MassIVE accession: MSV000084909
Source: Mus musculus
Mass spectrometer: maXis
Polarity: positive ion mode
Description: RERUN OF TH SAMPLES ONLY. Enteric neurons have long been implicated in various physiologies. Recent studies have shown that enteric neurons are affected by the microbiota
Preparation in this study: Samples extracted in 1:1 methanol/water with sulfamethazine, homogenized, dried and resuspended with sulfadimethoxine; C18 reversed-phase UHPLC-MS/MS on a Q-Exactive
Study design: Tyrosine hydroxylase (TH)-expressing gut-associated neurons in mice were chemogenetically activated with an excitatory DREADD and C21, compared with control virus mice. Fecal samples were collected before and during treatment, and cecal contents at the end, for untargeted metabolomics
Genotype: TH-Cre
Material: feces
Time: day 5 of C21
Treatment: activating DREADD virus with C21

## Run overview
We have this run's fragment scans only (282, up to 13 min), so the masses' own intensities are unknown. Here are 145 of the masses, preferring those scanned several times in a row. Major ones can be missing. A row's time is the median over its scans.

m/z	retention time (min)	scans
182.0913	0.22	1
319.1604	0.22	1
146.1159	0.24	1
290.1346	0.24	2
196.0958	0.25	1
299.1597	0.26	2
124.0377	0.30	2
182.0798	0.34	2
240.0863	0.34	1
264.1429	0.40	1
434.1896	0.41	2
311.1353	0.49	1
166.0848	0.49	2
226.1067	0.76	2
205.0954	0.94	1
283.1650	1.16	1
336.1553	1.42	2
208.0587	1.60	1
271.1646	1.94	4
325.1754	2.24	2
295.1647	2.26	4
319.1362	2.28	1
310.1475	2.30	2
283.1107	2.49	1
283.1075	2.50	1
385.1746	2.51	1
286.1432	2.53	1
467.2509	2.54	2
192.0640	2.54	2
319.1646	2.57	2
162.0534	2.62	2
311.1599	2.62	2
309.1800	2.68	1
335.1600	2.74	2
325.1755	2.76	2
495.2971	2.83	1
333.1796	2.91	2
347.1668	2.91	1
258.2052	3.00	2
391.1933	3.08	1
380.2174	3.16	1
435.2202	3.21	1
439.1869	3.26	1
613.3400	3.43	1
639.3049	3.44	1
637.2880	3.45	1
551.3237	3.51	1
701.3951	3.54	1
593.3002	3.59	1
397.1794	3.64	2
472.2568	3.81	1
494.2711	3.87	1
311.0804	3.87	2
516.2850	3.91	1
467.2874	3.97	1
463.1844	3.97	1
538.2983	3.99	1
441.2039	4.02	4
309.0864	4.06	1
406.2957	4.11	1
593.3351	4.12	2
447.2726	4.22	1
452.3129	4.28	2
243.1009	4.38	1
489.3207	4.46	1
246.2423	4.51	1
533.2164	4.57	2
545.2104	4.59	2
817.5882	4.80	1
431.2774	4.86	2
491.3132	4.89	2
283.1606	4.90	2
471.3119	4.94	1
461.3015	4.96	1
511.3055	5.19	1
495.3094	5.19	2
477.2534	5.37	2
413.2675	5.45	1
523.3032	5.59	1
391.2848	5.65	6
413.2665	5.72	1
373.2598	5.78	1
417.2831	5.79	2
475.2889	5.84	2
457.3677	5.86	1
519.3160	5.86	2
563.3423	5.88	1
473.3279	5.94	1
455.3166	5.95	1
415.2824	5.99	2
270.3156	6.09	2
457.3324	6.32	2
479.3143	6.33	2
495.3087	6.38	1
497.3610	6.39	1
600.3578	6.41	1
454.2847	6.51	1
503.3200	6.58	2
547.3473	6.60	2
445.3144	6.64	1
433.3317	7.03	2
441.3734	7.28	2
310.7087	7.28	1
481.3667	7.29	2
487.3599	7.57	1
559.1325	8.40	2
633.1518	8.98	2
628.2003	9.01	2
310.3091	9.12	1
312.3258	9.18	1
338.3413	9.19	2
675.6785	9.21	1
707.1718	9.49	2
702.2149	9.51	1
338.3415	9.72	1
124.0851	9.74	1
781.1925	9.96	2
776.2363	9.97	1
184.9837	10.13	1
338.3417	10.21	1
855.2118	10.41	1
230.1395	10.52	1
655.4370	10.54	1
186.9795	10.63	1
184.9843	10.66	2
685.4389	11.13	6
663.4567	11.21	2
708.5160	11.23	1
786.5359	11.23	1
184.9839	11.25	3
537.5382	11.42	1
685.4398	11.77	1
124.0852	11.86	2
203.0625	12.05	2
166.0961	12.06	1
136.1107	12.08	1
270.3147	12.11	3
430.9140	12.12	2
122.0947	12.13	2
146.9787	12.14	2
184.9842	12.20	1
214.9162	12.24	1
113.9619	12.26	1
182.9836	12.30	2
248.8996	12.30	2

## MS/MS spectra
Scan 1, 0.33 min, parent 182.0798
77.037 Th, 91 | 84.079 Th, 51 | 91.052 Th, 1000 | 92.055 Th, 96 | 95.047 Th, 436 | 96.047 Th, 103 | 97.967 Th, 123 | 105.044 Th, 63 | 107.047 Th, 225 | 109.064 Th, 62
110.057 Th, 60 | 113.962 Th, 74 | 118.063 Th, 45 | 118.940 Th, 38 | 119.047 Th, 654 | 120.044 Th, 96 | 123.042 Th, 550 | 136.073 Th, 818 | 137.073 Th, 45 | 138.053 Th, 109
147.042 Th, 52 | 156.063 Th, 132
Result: [M+H]+ of C9H11NO3. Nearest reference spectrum Tyrosine, NC(Cc1ccc(O)cc1)C(=O)O; the fit is partial, so an isomer is as likely. (Organic acids and derivatives > Carboxylic acids and derivatives).
Peaks:
- 77.037 C6H5+
- 91.052 C7H7+ loss of C2H5NO3
- 95.047 C6H7O+ loss of C3H5NO2
- 107.047 C7H7O+ loss of C2H5NO2
- 109.064 C7H9O+ loss of C2H3NO2
- 119.047 C8H7O+ loss of CH5NO2
- 123.042 C7H7O2+ loss of C2H5NO
- 136.073 C8H10NO+ loss of CH2O2
- 147.042 C9H7O2+ loss of H2O + NH3

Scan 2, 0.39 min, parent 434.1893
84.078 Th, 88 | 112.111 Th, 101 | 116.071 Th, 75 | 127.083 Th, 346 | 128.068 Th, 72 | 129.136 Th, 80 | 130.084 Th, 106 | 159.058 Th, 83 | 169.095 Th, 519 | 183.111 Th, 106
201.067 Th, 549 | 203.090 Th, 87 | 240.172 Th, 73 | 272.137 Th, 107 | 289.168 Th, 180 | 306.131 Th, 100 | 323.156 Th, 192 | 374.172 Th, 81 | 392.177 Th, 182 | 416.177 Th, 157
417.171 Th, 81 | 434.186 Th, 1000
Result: Likely formula C17H31N5O4S2 ([M+H]+, ion C17H32N5O4S2+). This scan alone may not settle the call.
Peaks:
- 112.111 C7H14N+
- 129.136 C7H17N2+
- 169.095 C8H13N2O2+
- 183.111 C9H15N2O2+
- 392.177 C15H30N5O3S2+ loss of C2H2O
- 434.186 precursor

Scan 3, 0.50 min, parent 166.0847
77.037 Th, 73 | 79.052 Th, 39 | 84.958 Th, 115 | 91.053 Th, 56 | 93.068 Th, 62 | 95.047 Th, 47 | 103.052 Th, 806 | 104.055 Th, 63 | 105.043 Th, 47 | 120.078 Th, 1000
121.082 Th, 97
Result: Neutral formula C9H11NO2 ([M+H]+); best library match Phenylalanine, SMILES NC(Cc1ccccc1)C(=O)O. Compound class: Organic acids and derivatives / Carboxylic acids and derivatives.
Peaks:
- 79.052 C6H7+ from *c1ccccc1
- 91.053 C7H7+ benzyl/tropylium
- 93.068 C7H9+ from *Cc1ccccc1
- 95.047 C6H7O+ loss of C3H5NO
- 103.052 C8H7+ loss of CH5NO2
- 120.078 C8H10N+ phenylalanine immonium

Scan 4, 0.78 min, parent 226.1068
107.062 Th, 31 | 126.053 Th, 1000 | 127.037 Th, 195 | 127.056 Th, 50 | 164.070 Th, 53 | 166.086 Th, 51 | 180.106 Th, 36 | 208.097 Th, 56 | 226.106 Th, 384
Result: Likely formula C11H15NO4 ([M+H]+, ion C11H16NO4+).
Chance of each structure for C11H15NO4 [M+H]+:
- 5-(3-hydroxy-2-methyl-4-oxo-1-pyridinyl)pentanoic acid, Cc1c(O)c(=O)ccn1CCCCC(=O)O 22%
- other 78%
Peaks:
- 126.053 C6H8NO2+
- 127.037 C6H7O3+ loss of C5H9NO
- 226.106 precursor

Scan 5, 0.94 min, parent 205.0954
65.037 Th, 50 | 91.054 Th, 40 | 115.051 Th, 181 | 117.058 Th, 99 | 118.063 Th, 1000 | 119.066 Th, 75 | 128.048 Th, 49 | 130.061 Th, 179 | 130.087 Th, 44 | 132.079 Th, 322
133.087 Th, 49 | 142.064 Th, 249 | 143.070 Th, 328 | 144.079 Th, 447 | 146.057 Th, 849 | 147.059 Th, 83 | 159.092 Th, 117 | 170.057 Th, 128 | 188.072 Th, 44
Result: C11H12N2O2, seen as [M+H]+. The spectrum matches Tryptophan, NC(Cc1c[nH]c2ccccc12)C(=O)O (MSI level 2). Compound class: Organoheterocyclic compounds > Indoles and derivatives.
Peaks:
- 91.054 C7H7+
- 118.063 C8H8N+ from *c1c[nH]c2ccccc12
- 132.079 C9H10N+ from *Cc1c[nH]c2ccccc12
- 142.064 C10H8N+ loss of CH5NO2
- 144.079 C10H10N+ loss of CH3NO2
- 170.057 C11H8NO+ loss of H2O + NH3

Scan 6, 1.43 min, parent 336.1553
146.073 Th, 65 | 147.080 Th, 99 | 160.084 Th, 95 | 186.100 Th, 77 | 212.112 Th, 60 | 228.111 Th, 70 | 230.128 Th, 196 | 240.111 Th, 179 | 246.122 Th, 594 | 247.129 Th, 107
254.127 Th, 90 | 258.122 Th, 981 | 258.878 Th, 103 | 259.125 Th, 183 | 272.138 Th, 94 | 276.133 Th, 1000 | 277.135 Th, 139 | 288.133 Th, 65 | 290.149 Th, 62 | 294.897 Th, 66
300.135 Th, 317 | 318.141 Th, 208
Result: Likely formula C16H21N3O5 ([M+H]+, ion C16H22N3O5+).

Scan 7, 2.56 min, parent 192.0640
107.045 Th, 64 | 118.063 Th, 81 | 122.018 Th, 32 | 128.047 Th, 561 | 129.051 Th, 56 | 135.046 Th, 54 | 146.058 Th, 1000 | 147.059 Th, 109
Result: Likely (2-oxo-2,3-dihydro-1H-indol-3-yl)acetic acid, O=C(O)CC1C(O)=Nc2ccccc21 (C10H9NO3, [M+H]+). Likely class: Indoles and derivatives.
Chance of each structure for C10H9NO3 [M+H]+:
- (2-oxo-2,3-dihydro-1H-indol-3-yl)acetic acid, O=C(O)CC1C(O)=Nc2ccccc21 87%
- other 13%
Peaks:
- 118.063 C8H8N+ loss of C2H2O3
- 128.047 C9H6N+ loss of CH2O2 + H2O
- 146.058 C9H8NO+ loss of CH2O2

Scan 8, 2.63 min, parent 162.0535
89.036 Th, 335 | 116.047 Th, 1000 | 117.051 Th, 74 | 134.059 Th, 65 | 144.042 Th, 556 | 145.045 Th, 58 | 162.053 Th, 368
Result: Likely formula C9H7NO2 ([M+H]+, ion C9H8NO2+). Likely class: Quinolines and derivatives.
Peaks:
- 89.036 C7H5+ loss of C2H3NO2
- 116.047 C8H6N+ loss of CH2O2
- 134.059 C8H8NO+ loss of CO
- 144.042 C9H6NO+ loss of H2O
- 162.053 precursor

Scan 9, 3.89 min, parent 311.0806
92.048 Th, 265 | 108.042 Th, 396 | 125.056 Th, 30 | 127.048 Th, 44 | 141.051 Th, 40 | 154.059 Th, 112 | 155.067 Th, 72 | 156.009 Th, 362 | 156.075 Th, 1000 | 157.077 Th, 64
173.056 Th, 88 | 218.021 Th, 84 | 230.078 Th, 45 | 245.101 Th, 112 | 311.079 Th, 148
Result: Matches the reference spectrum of Sulfadimethoxine. Formula C12H14N4O4S, ion [M+H]+, structure COc1cc(NS(=O)(=O)c2ccc(N)cc2)nc(OC)n1. Could also be Sulfadoxine (COc1ncnc(NS(=O)(=O)c2ccc(N)cc2)c1OC). Class: Benzene and substituted derivatives.
Peaks:
- 92.048 C6H6N+
- 108.042 C6H6NO+
- 127.048 C5H7N2O2+
- 154.059 C6H8N3O2+
- 156.009 C6H6NO2S+
- 156.075 C6H10N3O2+
- 218.021 C6H8N3O4S+ loss of C6H7N
- 245.101 C12H13N4O2+ loss of H2O2S
- 311.079 precursor

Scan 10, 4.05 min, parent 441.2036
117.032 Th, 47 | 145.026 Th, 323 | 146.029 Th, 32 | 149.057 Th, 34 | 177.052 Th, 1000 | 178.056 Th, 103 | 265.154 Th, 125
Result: Formula C24H28N2O6, ion [M+H]+. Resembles Diferuloyl putrescine (C(=Cc1ccc(O)c(OC)c1)C(=O)NCCCCNC(=O)C=Cc1ccc(O)c(OC)c1) but not peak for peak; possibly an isomer. Belongs to Phenols.
Peaks:
- 117.032 C8H5O+
- 145.026 C9H5O2+
- 149.057 C9H9O2+
- 177.052 C10H9O3+
- 265.154 C19H21O+

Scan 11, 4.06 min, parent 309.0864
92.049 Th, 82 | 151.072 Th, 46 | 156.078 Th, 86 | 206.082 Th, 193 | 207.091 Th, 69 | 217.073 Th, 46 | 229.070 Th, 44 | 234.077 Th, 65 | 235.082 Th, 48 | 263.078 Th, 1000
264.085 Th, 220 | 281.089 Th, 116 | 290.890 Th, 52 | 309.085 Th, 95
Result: Likely Flazin, O=C(O)c1cc2c([nH]c3ccccc32)c(-c2ccc(CO)o2)n1 (C17H12N2O4, [M+H]+). Likely class: Harmala alkaloids.
Chance of each structure for C17H12N2O4 [M+H]+:
- Flazin, O=C(O)c1cc2c([nH]c3ccccc32)c(-c2ccc(CO)o2)n1 80%
- other 20%
Peaks:
- 92.049 C6H6N+
- 156.078 C11H10N+
- 207.091 C14H11N2+
- 217.073 C15H9N2+ loss of C2H4O4
- 263.078 C16H11N2O2+ loss of CH2O2
- 281.089 C16H13N2O3+ loss of CO
- 309.085 precursor

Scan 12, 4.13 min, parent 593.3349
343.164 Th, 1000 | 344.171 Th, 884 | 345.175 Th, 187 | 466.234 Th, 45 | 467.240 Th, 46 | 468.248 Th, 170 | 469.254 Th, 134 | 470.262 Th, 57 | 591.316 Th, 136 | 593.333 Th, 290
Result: Likely formula C33H44N4O6 ([M+H]+, ion C33H45N4O6+). Likely class: Tetrapyrroles and derivatives.
Chance of each structure for C33H44N4O6 [M+H]+:
- CCC1=C(C)C(=O)NC1CC1=NC(=Cc2[nH]c(CC3NC(=O)C(CC)C3C)c(C)c2CCC(=O)O)C(CCC(=O)O)=C1C (in silico) 12%
- CCC=C(C)C(Cc1[nH]c(C=C2N=C(CC3NC(=O)C(C)=C3CC)C(C)=C2CCC(=O)O)c(CCC(=O)O)c1C)NC=O 4%
- other 84%
Peaks:
- 344.171 C22H22N3O+
- 466.234 C31H32NO3+
- 468.248 C31H34NO3+
- 469.254 C28H37O6+
- 593.333 precursor

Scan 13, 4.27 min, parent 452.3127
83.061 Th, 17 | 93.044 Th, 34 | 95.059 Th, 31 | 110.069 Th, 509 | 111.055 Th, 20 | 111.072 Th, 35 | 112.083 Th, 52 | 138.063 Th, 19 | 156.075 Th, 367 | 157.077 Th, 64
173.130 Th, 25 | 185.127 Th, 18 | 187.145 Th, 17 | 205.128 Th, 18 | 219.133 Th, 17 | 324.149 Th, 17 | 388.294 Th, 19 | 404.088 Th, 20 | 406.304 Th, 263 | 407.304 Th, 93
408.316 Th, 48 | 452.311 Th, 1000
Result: Level 3: related to FA 18:2 amide of histidine, with +H2O2 (+34.0055 Da). 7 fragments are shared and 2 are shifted. Formula C24H41N3O5, [M+H]+. Likely change: two hydroxyls across a double bond. Treat the relationship as a lead only.
Peaks:
- 93.044 C5H5N2+
- 95.059 C5H7N2+
- 110.069 C5H8N3+
- 138.063 C6H8N3O+
- 156.075 C6H10N3O2+
- 406.304 C23H40N3O3+ loss of CH2O2
- 452.311 precursor

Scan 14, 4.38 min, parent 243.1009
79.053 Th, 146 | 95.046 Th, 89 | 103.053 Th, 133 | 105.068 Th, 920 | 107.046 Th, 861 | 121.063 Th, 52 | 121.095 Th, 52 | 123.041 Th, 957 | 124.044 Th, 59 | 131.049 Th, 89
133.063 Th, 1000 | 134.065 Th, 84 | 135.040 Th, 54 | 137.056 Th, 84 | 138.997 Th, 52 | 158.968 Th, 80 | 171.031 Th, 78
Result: Level 2: Equol | C15H14O3 | [M+H]+ | Oc1ccc(C2COc3cc(O)ccc3C2)cc1. (Isoflavonoids).
Peaks:
- 79.053 C6H7+
- 103.053 C8H7+
- 105.068 C8H9+
- 123.041 C7H7O2+
- 133.063 C9H9O+

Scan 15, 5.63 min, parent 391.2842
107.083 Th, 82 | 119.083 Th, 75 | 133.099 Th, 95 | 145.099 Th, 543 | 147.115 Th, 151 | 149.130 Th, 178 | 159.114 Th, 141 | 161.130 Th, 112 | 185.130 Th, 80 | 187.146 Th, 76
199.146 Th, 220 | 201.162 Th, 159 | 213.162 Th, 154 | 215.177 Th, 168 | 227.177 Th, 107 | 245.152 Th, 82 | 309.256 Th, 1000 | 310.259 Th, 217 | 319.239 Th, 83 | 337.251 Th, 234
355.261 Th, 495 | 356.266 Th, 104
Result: Neutral formula C24H38O4 ([M+H]+); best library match 12-Ketolithocholic acid, SMILES CC(CCC(=O)O)C1CCC2C3CCC4CC(O)CCC4(C)C3CC(=O)C12C. Belongs to Lipids and lipid-like molecules / Steroids and steroid derivatives.
Peaks:
- 107.083 C8H11+
- 119.083 C9H11+
- 133.099 C10H13+
- 145.099 C11H13+
- 147.115 C11H15+
- 149.130 C11H17+
- 159.114 C12H15+
- 161.130 C12H17+
- 185.130 C14H17+
- 187.146 C14H19+
- 199.146 C15H19+
- 201.162 C15H21+
- 213.162 C16H21+
- 215.177 C16H23+
- 227.177 C17H23+
- 245.152 C16H21O2+
- 309.256 C23H33+
- 319.239 C24H31+
- 337.251 C24H33O+ loss of 3 H2O
- 355.261 C24H35O2+ loss of 2 H2O

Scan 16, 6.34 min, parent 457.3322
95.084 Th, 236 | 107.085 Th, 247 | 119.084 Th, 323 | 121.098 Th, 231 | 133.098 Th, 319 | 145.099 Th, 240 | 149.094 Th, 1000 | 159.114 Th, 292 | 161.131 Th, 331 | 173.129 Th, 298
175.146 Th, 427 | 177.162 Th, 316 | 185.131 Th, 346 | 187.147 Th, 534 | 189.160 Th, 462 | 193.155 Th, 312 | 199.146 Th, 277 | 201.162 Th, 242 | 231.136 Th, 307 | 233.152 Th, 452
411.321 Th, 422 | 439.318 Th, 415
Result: Likely formula C29H44O4 ([M+H]+, ion C29H45O4+).
Chance of each structure for C29H44O4 [M+H]+:
- 30-Norhederagenin, C=C1CCC2(C(=O)O)CCC3(C)C(=CCC4C5(C)CCC(O)C(C)(CO)C5CCC43C)C2C1 11%
- CC(C)=CCCC1=C2C(CC3(C)C2CC(O)C2C4(C)CCC(O)C(C)C4CCC23C)OC1=O 4%
- other 85%
Peaks:
- 95.084 C7H11+
- 107.085 C8H11+
- 119.084 C9H11+
- 145.099 C11H13+
- 149.094 C10H13O+
- 159.114 C12H15+
- 161.131 C12H17+
- 173.129 C13H17+
- 175.146 C13H19+
- 177.162 C13H21+
- 185.131 C14H17+
- 187.147 C14H19+
- 189.160 C14H21+
- 193.155 C13H21O+
- 199.146 C15H19+
- 201.162 C15H21+
- 231.136 C15H19O2+
- 233.152 C15H21O2+
- 411.321 C28H43O2+ loss of CH2O2
- 439.318 C29H43O3+ loss of H2O

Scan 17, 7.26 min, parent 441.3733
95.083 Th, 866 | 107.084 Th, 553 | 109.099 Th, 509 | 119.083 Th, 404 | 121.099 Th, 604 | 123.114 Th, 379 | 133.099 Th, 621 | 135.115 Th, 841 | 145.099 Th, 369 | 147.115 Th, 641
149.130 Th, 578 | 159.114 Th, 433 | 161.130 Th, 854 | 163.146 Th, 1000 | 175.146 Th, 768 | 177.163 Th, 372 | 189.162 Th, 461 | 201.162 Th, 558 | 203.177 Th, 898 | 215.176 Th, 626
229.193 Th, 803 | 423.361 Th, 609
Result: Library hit: Soyaspongenol C; C30H48O2; [M+H]+; OCC1(C)C(O)CCC2(C)C1CCC1(C)C2CC=C2C3CC(C)(C)C=CC3(C)CCC21C. (Lipids and lipid-like molecules > Prenol lipids).
Peaks:
- 95.083 C7H11+
- 107.084 C8H11+
- 109.099 C8H13+
- 119.083 C9H11+
- 121.099 C9H13+
- 123.114 C9H15+
- 133.099 C10H13+
- 135.115 C10H15+
- 145.099 C11H13+
- 147.115 C11H15+
- 149.130 C11H17+
- 159.114 C12H15+
- 161.130 C12H17+
- 163.146 C12H19+
- 175.146 C13H19+
- 177.163 C13H21+
- 189.162 C14H21+
- 201.162 C15H21+
- 203.177 C15H23+
- 215.176 C16H23+
- 229.193 C17H25+

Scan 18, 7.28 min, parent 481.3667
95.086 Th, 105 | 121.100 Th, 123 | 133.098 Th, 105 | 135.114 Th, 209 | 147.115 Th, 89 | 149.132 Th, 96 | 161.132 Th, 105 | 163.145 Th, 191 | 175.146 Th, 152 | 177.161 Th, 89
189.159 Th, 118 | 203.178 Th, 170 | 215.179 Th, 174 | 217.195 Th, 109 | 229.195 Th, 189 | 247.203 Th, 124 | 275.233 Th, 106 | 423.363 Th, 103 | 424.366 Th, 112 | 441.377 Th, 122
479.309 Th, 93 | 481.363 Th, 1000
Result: Likely formula C30H50O3 ([M+Na]+, ion C30H50NaO3+).
Peaks:
- 121.100 C9H13+
- 135.114 C10H15+
- 147.115 C11H15+
- 149.132 C11H17+
- 163.145 C12H19+
- 175.146 C13H19+
- 203.178 C15H23+
- 247.203 C17H27O+
- 481.363 precursor

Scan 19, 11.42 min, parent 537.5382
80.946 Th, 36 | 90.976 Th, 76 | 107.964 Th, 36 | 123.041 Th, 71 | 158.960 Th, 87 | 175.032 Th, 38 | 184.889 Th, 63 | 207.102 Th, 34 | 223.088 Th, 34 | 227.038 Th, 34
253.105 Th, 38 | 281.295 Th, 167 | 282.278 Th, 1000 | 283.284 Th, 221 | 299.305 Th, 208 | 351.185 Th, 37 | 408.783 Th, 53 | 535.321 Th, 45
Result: Tentatively N-[2-(hexadecanoylamino)ethyl]hexadecanamide, CCCCCCCCCCCCCCCC(=O)NCCNC(=O)CCCCCCCCCCCCCCC or a related isomer (C34H68N2O2, [M+H]+). Likely class: Fatty Acyls.
Peaks:
- 282.278 C18H36NO+

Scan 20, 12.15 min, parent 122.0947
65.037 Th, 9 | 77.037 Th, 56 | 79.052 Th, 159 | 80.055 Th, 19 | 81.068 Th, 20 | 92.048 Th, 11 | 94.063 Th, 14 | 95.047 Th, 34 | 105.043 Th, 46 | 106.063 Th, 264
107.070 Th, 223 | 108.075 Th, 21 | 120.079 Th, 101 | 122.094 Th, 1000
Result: Likely formula C8H11N ([M+H]+, ion C8H12N+).
Chance of each structure for C8H11N [M+H]+:
- 2,4,6-Trimethylpyridine, Cc1cc(C)nc(C)c1 21%
- 3,5-Xylidine, Cc1cc(C)cc(N)c1 4%
- 2,3-Xylidine, Cc1cccc(N)c1C 3%
- 2,4-Dimethylaniline, Cc1ccc(N)c(C)c1 3%
- other 69%
Peaks:
- 77.037 C6H5+ loss of C2H7N
- 79.052 C6H7+ loss of C2H5N
- 81.068 C6H9+ loss of C2H3N
- 92.048 C6H6N+ loss of C2H6
- 94.063 C6H8N+ loss of C2H4
- 106.063 C7H8N+ loss of CH4
- 122.094 precursor

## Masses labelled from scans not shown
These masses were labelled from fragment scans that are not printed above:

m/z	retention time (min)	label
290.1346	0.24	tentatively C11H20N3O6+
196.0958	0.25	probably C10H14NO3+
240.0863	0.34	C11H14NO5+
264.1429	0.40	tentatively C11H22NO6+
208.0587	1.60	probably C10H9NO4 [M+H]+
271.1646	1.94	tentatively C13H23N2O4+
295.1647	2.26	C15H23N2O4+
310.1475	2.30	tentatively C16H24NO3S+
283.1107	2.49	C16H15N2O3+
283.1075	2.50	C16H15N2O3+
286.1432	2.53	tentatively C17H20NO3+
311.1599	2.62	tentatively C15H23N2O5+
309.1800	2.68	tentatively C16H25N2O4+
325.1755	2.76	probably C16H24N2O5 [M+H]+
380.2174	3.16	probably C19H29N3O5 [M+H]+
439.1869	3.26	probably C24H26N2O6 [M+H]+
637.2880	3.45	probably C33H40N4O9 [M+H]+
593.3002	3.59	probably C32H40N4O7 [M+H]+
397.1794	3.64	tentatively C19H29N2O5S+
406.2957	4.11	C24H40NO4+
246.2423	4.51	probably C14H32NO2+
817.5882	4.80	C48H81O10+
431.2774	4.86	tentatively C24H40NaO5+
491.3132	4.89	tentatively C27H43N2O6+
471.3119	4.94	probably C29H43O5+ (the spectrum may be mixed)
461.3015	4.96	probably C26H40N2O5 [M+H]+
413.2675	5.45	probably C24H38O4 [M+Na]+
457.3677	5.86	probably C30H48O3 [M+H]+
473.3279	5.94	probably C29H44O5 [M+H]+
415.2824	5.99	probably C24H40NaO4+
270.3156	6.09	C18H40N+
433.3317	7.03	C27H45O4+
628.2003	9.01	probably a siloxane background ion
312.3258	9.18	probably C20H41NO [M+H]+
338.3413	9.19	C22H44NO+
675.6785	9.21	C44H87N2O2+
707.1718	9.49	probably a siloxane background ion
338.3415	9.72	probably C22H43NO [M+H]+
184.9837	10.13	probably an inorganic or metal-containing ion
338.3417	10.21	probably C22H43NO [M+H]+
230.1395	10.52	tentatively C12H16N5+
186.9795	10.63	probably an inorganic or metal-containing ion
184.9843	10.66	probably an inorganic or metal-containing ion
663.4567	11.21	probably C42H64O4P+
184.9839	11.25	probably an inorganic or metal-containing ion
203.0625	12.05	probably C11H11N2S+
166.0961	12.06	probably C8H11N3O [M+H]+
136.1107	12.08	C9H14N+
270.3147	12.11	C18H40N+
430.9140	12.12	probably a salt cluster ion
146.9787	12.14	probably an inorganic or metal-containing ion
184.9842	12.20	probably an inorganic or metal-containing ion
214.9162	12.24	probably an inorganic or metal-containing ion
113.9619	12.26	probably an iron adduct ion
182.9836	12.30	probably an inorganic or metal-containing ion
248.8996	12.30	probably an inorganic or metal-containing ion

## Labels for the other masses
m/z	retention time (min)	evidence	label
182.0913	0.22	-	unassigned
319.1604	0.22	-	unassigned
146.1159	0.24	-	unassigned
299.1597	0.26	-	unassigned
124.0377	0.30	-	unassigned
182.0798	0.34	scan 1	tentatively Tyrosine or an isomer, C9H11NO3 [M+H]+
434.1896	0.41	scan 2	probably C17H31N5O4S2 [M+H]+
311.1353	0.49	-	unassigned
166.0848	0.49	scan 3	putatively Phenylalanine, C9H11NO2 [M+H]+
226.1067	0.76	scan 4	probably C11H15NO4 [M+H]+
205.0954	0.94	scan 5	putatively Tryptophan, C11H12N2O2 [M+H]+
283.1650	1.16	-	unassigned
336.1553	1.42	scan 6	probably C16H21N3O5 [M+H]+
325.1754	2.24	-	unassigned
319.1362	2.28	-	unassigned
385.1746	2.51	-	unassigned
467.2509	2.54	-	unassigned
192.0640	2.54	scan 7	likely (2-oxo-2,3-dihydro-1H-indol-3-yl)acetic acid, C10H9NO3 [M+H]+
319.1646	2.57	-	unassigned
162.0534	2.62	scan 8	probably C9H7NO2 [M+H]+
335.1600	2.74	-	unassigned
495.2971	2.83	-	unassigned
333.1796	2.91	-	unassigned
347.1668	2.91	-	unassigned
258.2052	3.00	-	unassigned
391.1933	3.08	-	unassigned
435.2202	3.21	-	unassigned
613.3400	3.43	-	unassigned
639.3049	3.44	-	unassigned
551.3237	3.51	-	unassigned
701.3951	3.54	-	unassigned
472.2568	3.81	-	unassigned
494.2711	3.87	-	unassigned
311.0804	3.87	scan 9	putatively Sulfadimethoxine or an isomer, C12H14N4O4S [M+H]+, often an added standard
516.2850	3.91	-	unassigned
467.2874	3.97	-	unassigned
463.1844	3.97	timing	probably [M+Na]+ of the molecule that gives 441.2039 (tentatively Diferuloyl putrescine or an isomer)
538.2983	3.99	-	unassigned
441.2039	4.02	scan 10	tentatively Diferuloyl putrescine or an isomer, C24H28N2O6 [M+H]+
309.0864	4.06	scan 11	likely Flazin, C17H12N2O4 [M+H]+
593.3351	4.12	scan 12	probably C33H44N4O6 [M+H]+
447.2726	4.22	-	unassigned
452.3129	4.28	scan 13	probably C24H41N3O5 [M+H]+
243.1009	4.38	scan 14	putatively Equol, C15H14O3 [M+H]+
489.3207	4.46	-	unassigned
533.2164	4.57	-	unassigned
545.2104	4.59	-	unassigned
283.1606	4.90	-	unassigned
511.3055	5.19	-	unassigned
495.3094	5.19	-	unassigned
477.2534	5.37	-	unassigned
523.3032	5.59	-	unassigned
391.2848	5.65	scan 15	putatively 12-Ketolithocholic acid, C24H38O4 [M+H]+
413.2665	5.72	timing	probably [M+Na]+ of the molecule that gives 391.2848 (putatively 12-Ketolithocholic acid)
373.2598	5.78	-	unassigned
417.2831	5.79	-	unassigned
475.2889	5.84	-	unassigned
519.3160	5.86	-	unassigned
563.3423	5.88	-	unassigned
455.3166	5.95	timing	probably [M+H-H2O]+ of the molecule that gives 473.3279 (C29H44O5)
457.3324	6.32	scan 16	probably C29H44O4 [M+H]+
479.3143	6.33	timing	probably [M+Na]+ of the molecule that gives 457.3324 (C29H44O4)
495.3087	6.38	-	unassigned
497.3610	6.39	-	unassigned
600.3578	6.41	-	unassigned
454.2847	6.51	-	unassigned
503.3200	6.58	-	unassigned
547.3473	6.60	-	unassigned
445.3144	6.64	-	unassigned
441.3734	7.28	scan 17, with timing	putatively Soyaspongenol C, C30H48O2 [M+H]+, though it may just be [M+H-H2O]+ of the molecule that gives 481.3667 (C30H50O3)
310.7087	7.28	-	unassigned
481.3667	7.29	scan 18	probably C30H50O3 [M+Na]+
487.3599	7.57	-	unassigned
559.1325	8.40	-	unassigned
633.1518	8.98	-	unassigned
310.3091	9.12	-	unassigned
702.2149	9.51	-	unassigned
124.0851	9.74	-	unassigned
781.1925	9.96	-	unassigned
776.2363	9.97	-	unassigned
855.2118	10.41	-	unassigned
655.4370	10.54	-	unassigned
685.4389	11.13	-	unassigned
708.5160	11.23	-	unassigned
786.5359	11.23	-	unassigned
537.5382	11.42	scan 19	tentatively N-[2-(hexadecanoylamino)ethyl]hexadecanamide or an isomer, C34H68N2O2 [M+H]+, usually a lab contaminant
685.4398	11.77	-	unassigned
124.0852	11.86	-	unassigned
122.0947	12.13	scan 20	probably C8H11N [M+H]+

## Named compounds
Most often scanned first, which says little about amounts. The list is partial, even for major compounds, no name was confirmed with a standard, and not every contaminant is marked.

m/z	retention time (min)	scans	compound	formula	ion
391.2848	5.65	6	putatively 12-Ketolithocholic acid	C24H38O4	[M+H]+
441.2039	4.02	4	tentatively Diferuloyl putrescine or an isomer	C24H28N2O6	[M+H]+
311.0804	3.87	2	putatively Sulfadimethoxine or an isomer, often an added standard	C12H14N4O4S	[M+H]+
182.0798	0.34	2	tentatively Tyrosine or an isomer	C9H11NO3	[M+H]+
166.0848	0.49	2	putatively Phenylalanine	C9H11NO2	[M+H]+
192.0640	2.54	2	likely (2-oxo-2,3-dihydro-1H-indol-3-yl)acetic acid	C10H9NO3	[M+H]+
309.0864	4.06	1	likely Flazin	C17H12N2O4	[M+H]+
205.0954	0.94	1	putatively Tryptophan	C11H12N2O2	[M+H]+
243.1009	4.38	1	putatively Equol	C15H14O3	[M+H]+
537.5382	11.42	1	tentatively N-[2-(hexadecanoylamino)ethyl]hexadecanamide or an isomer, usually a lab contaminant	C34H68N2O2	[M+H]+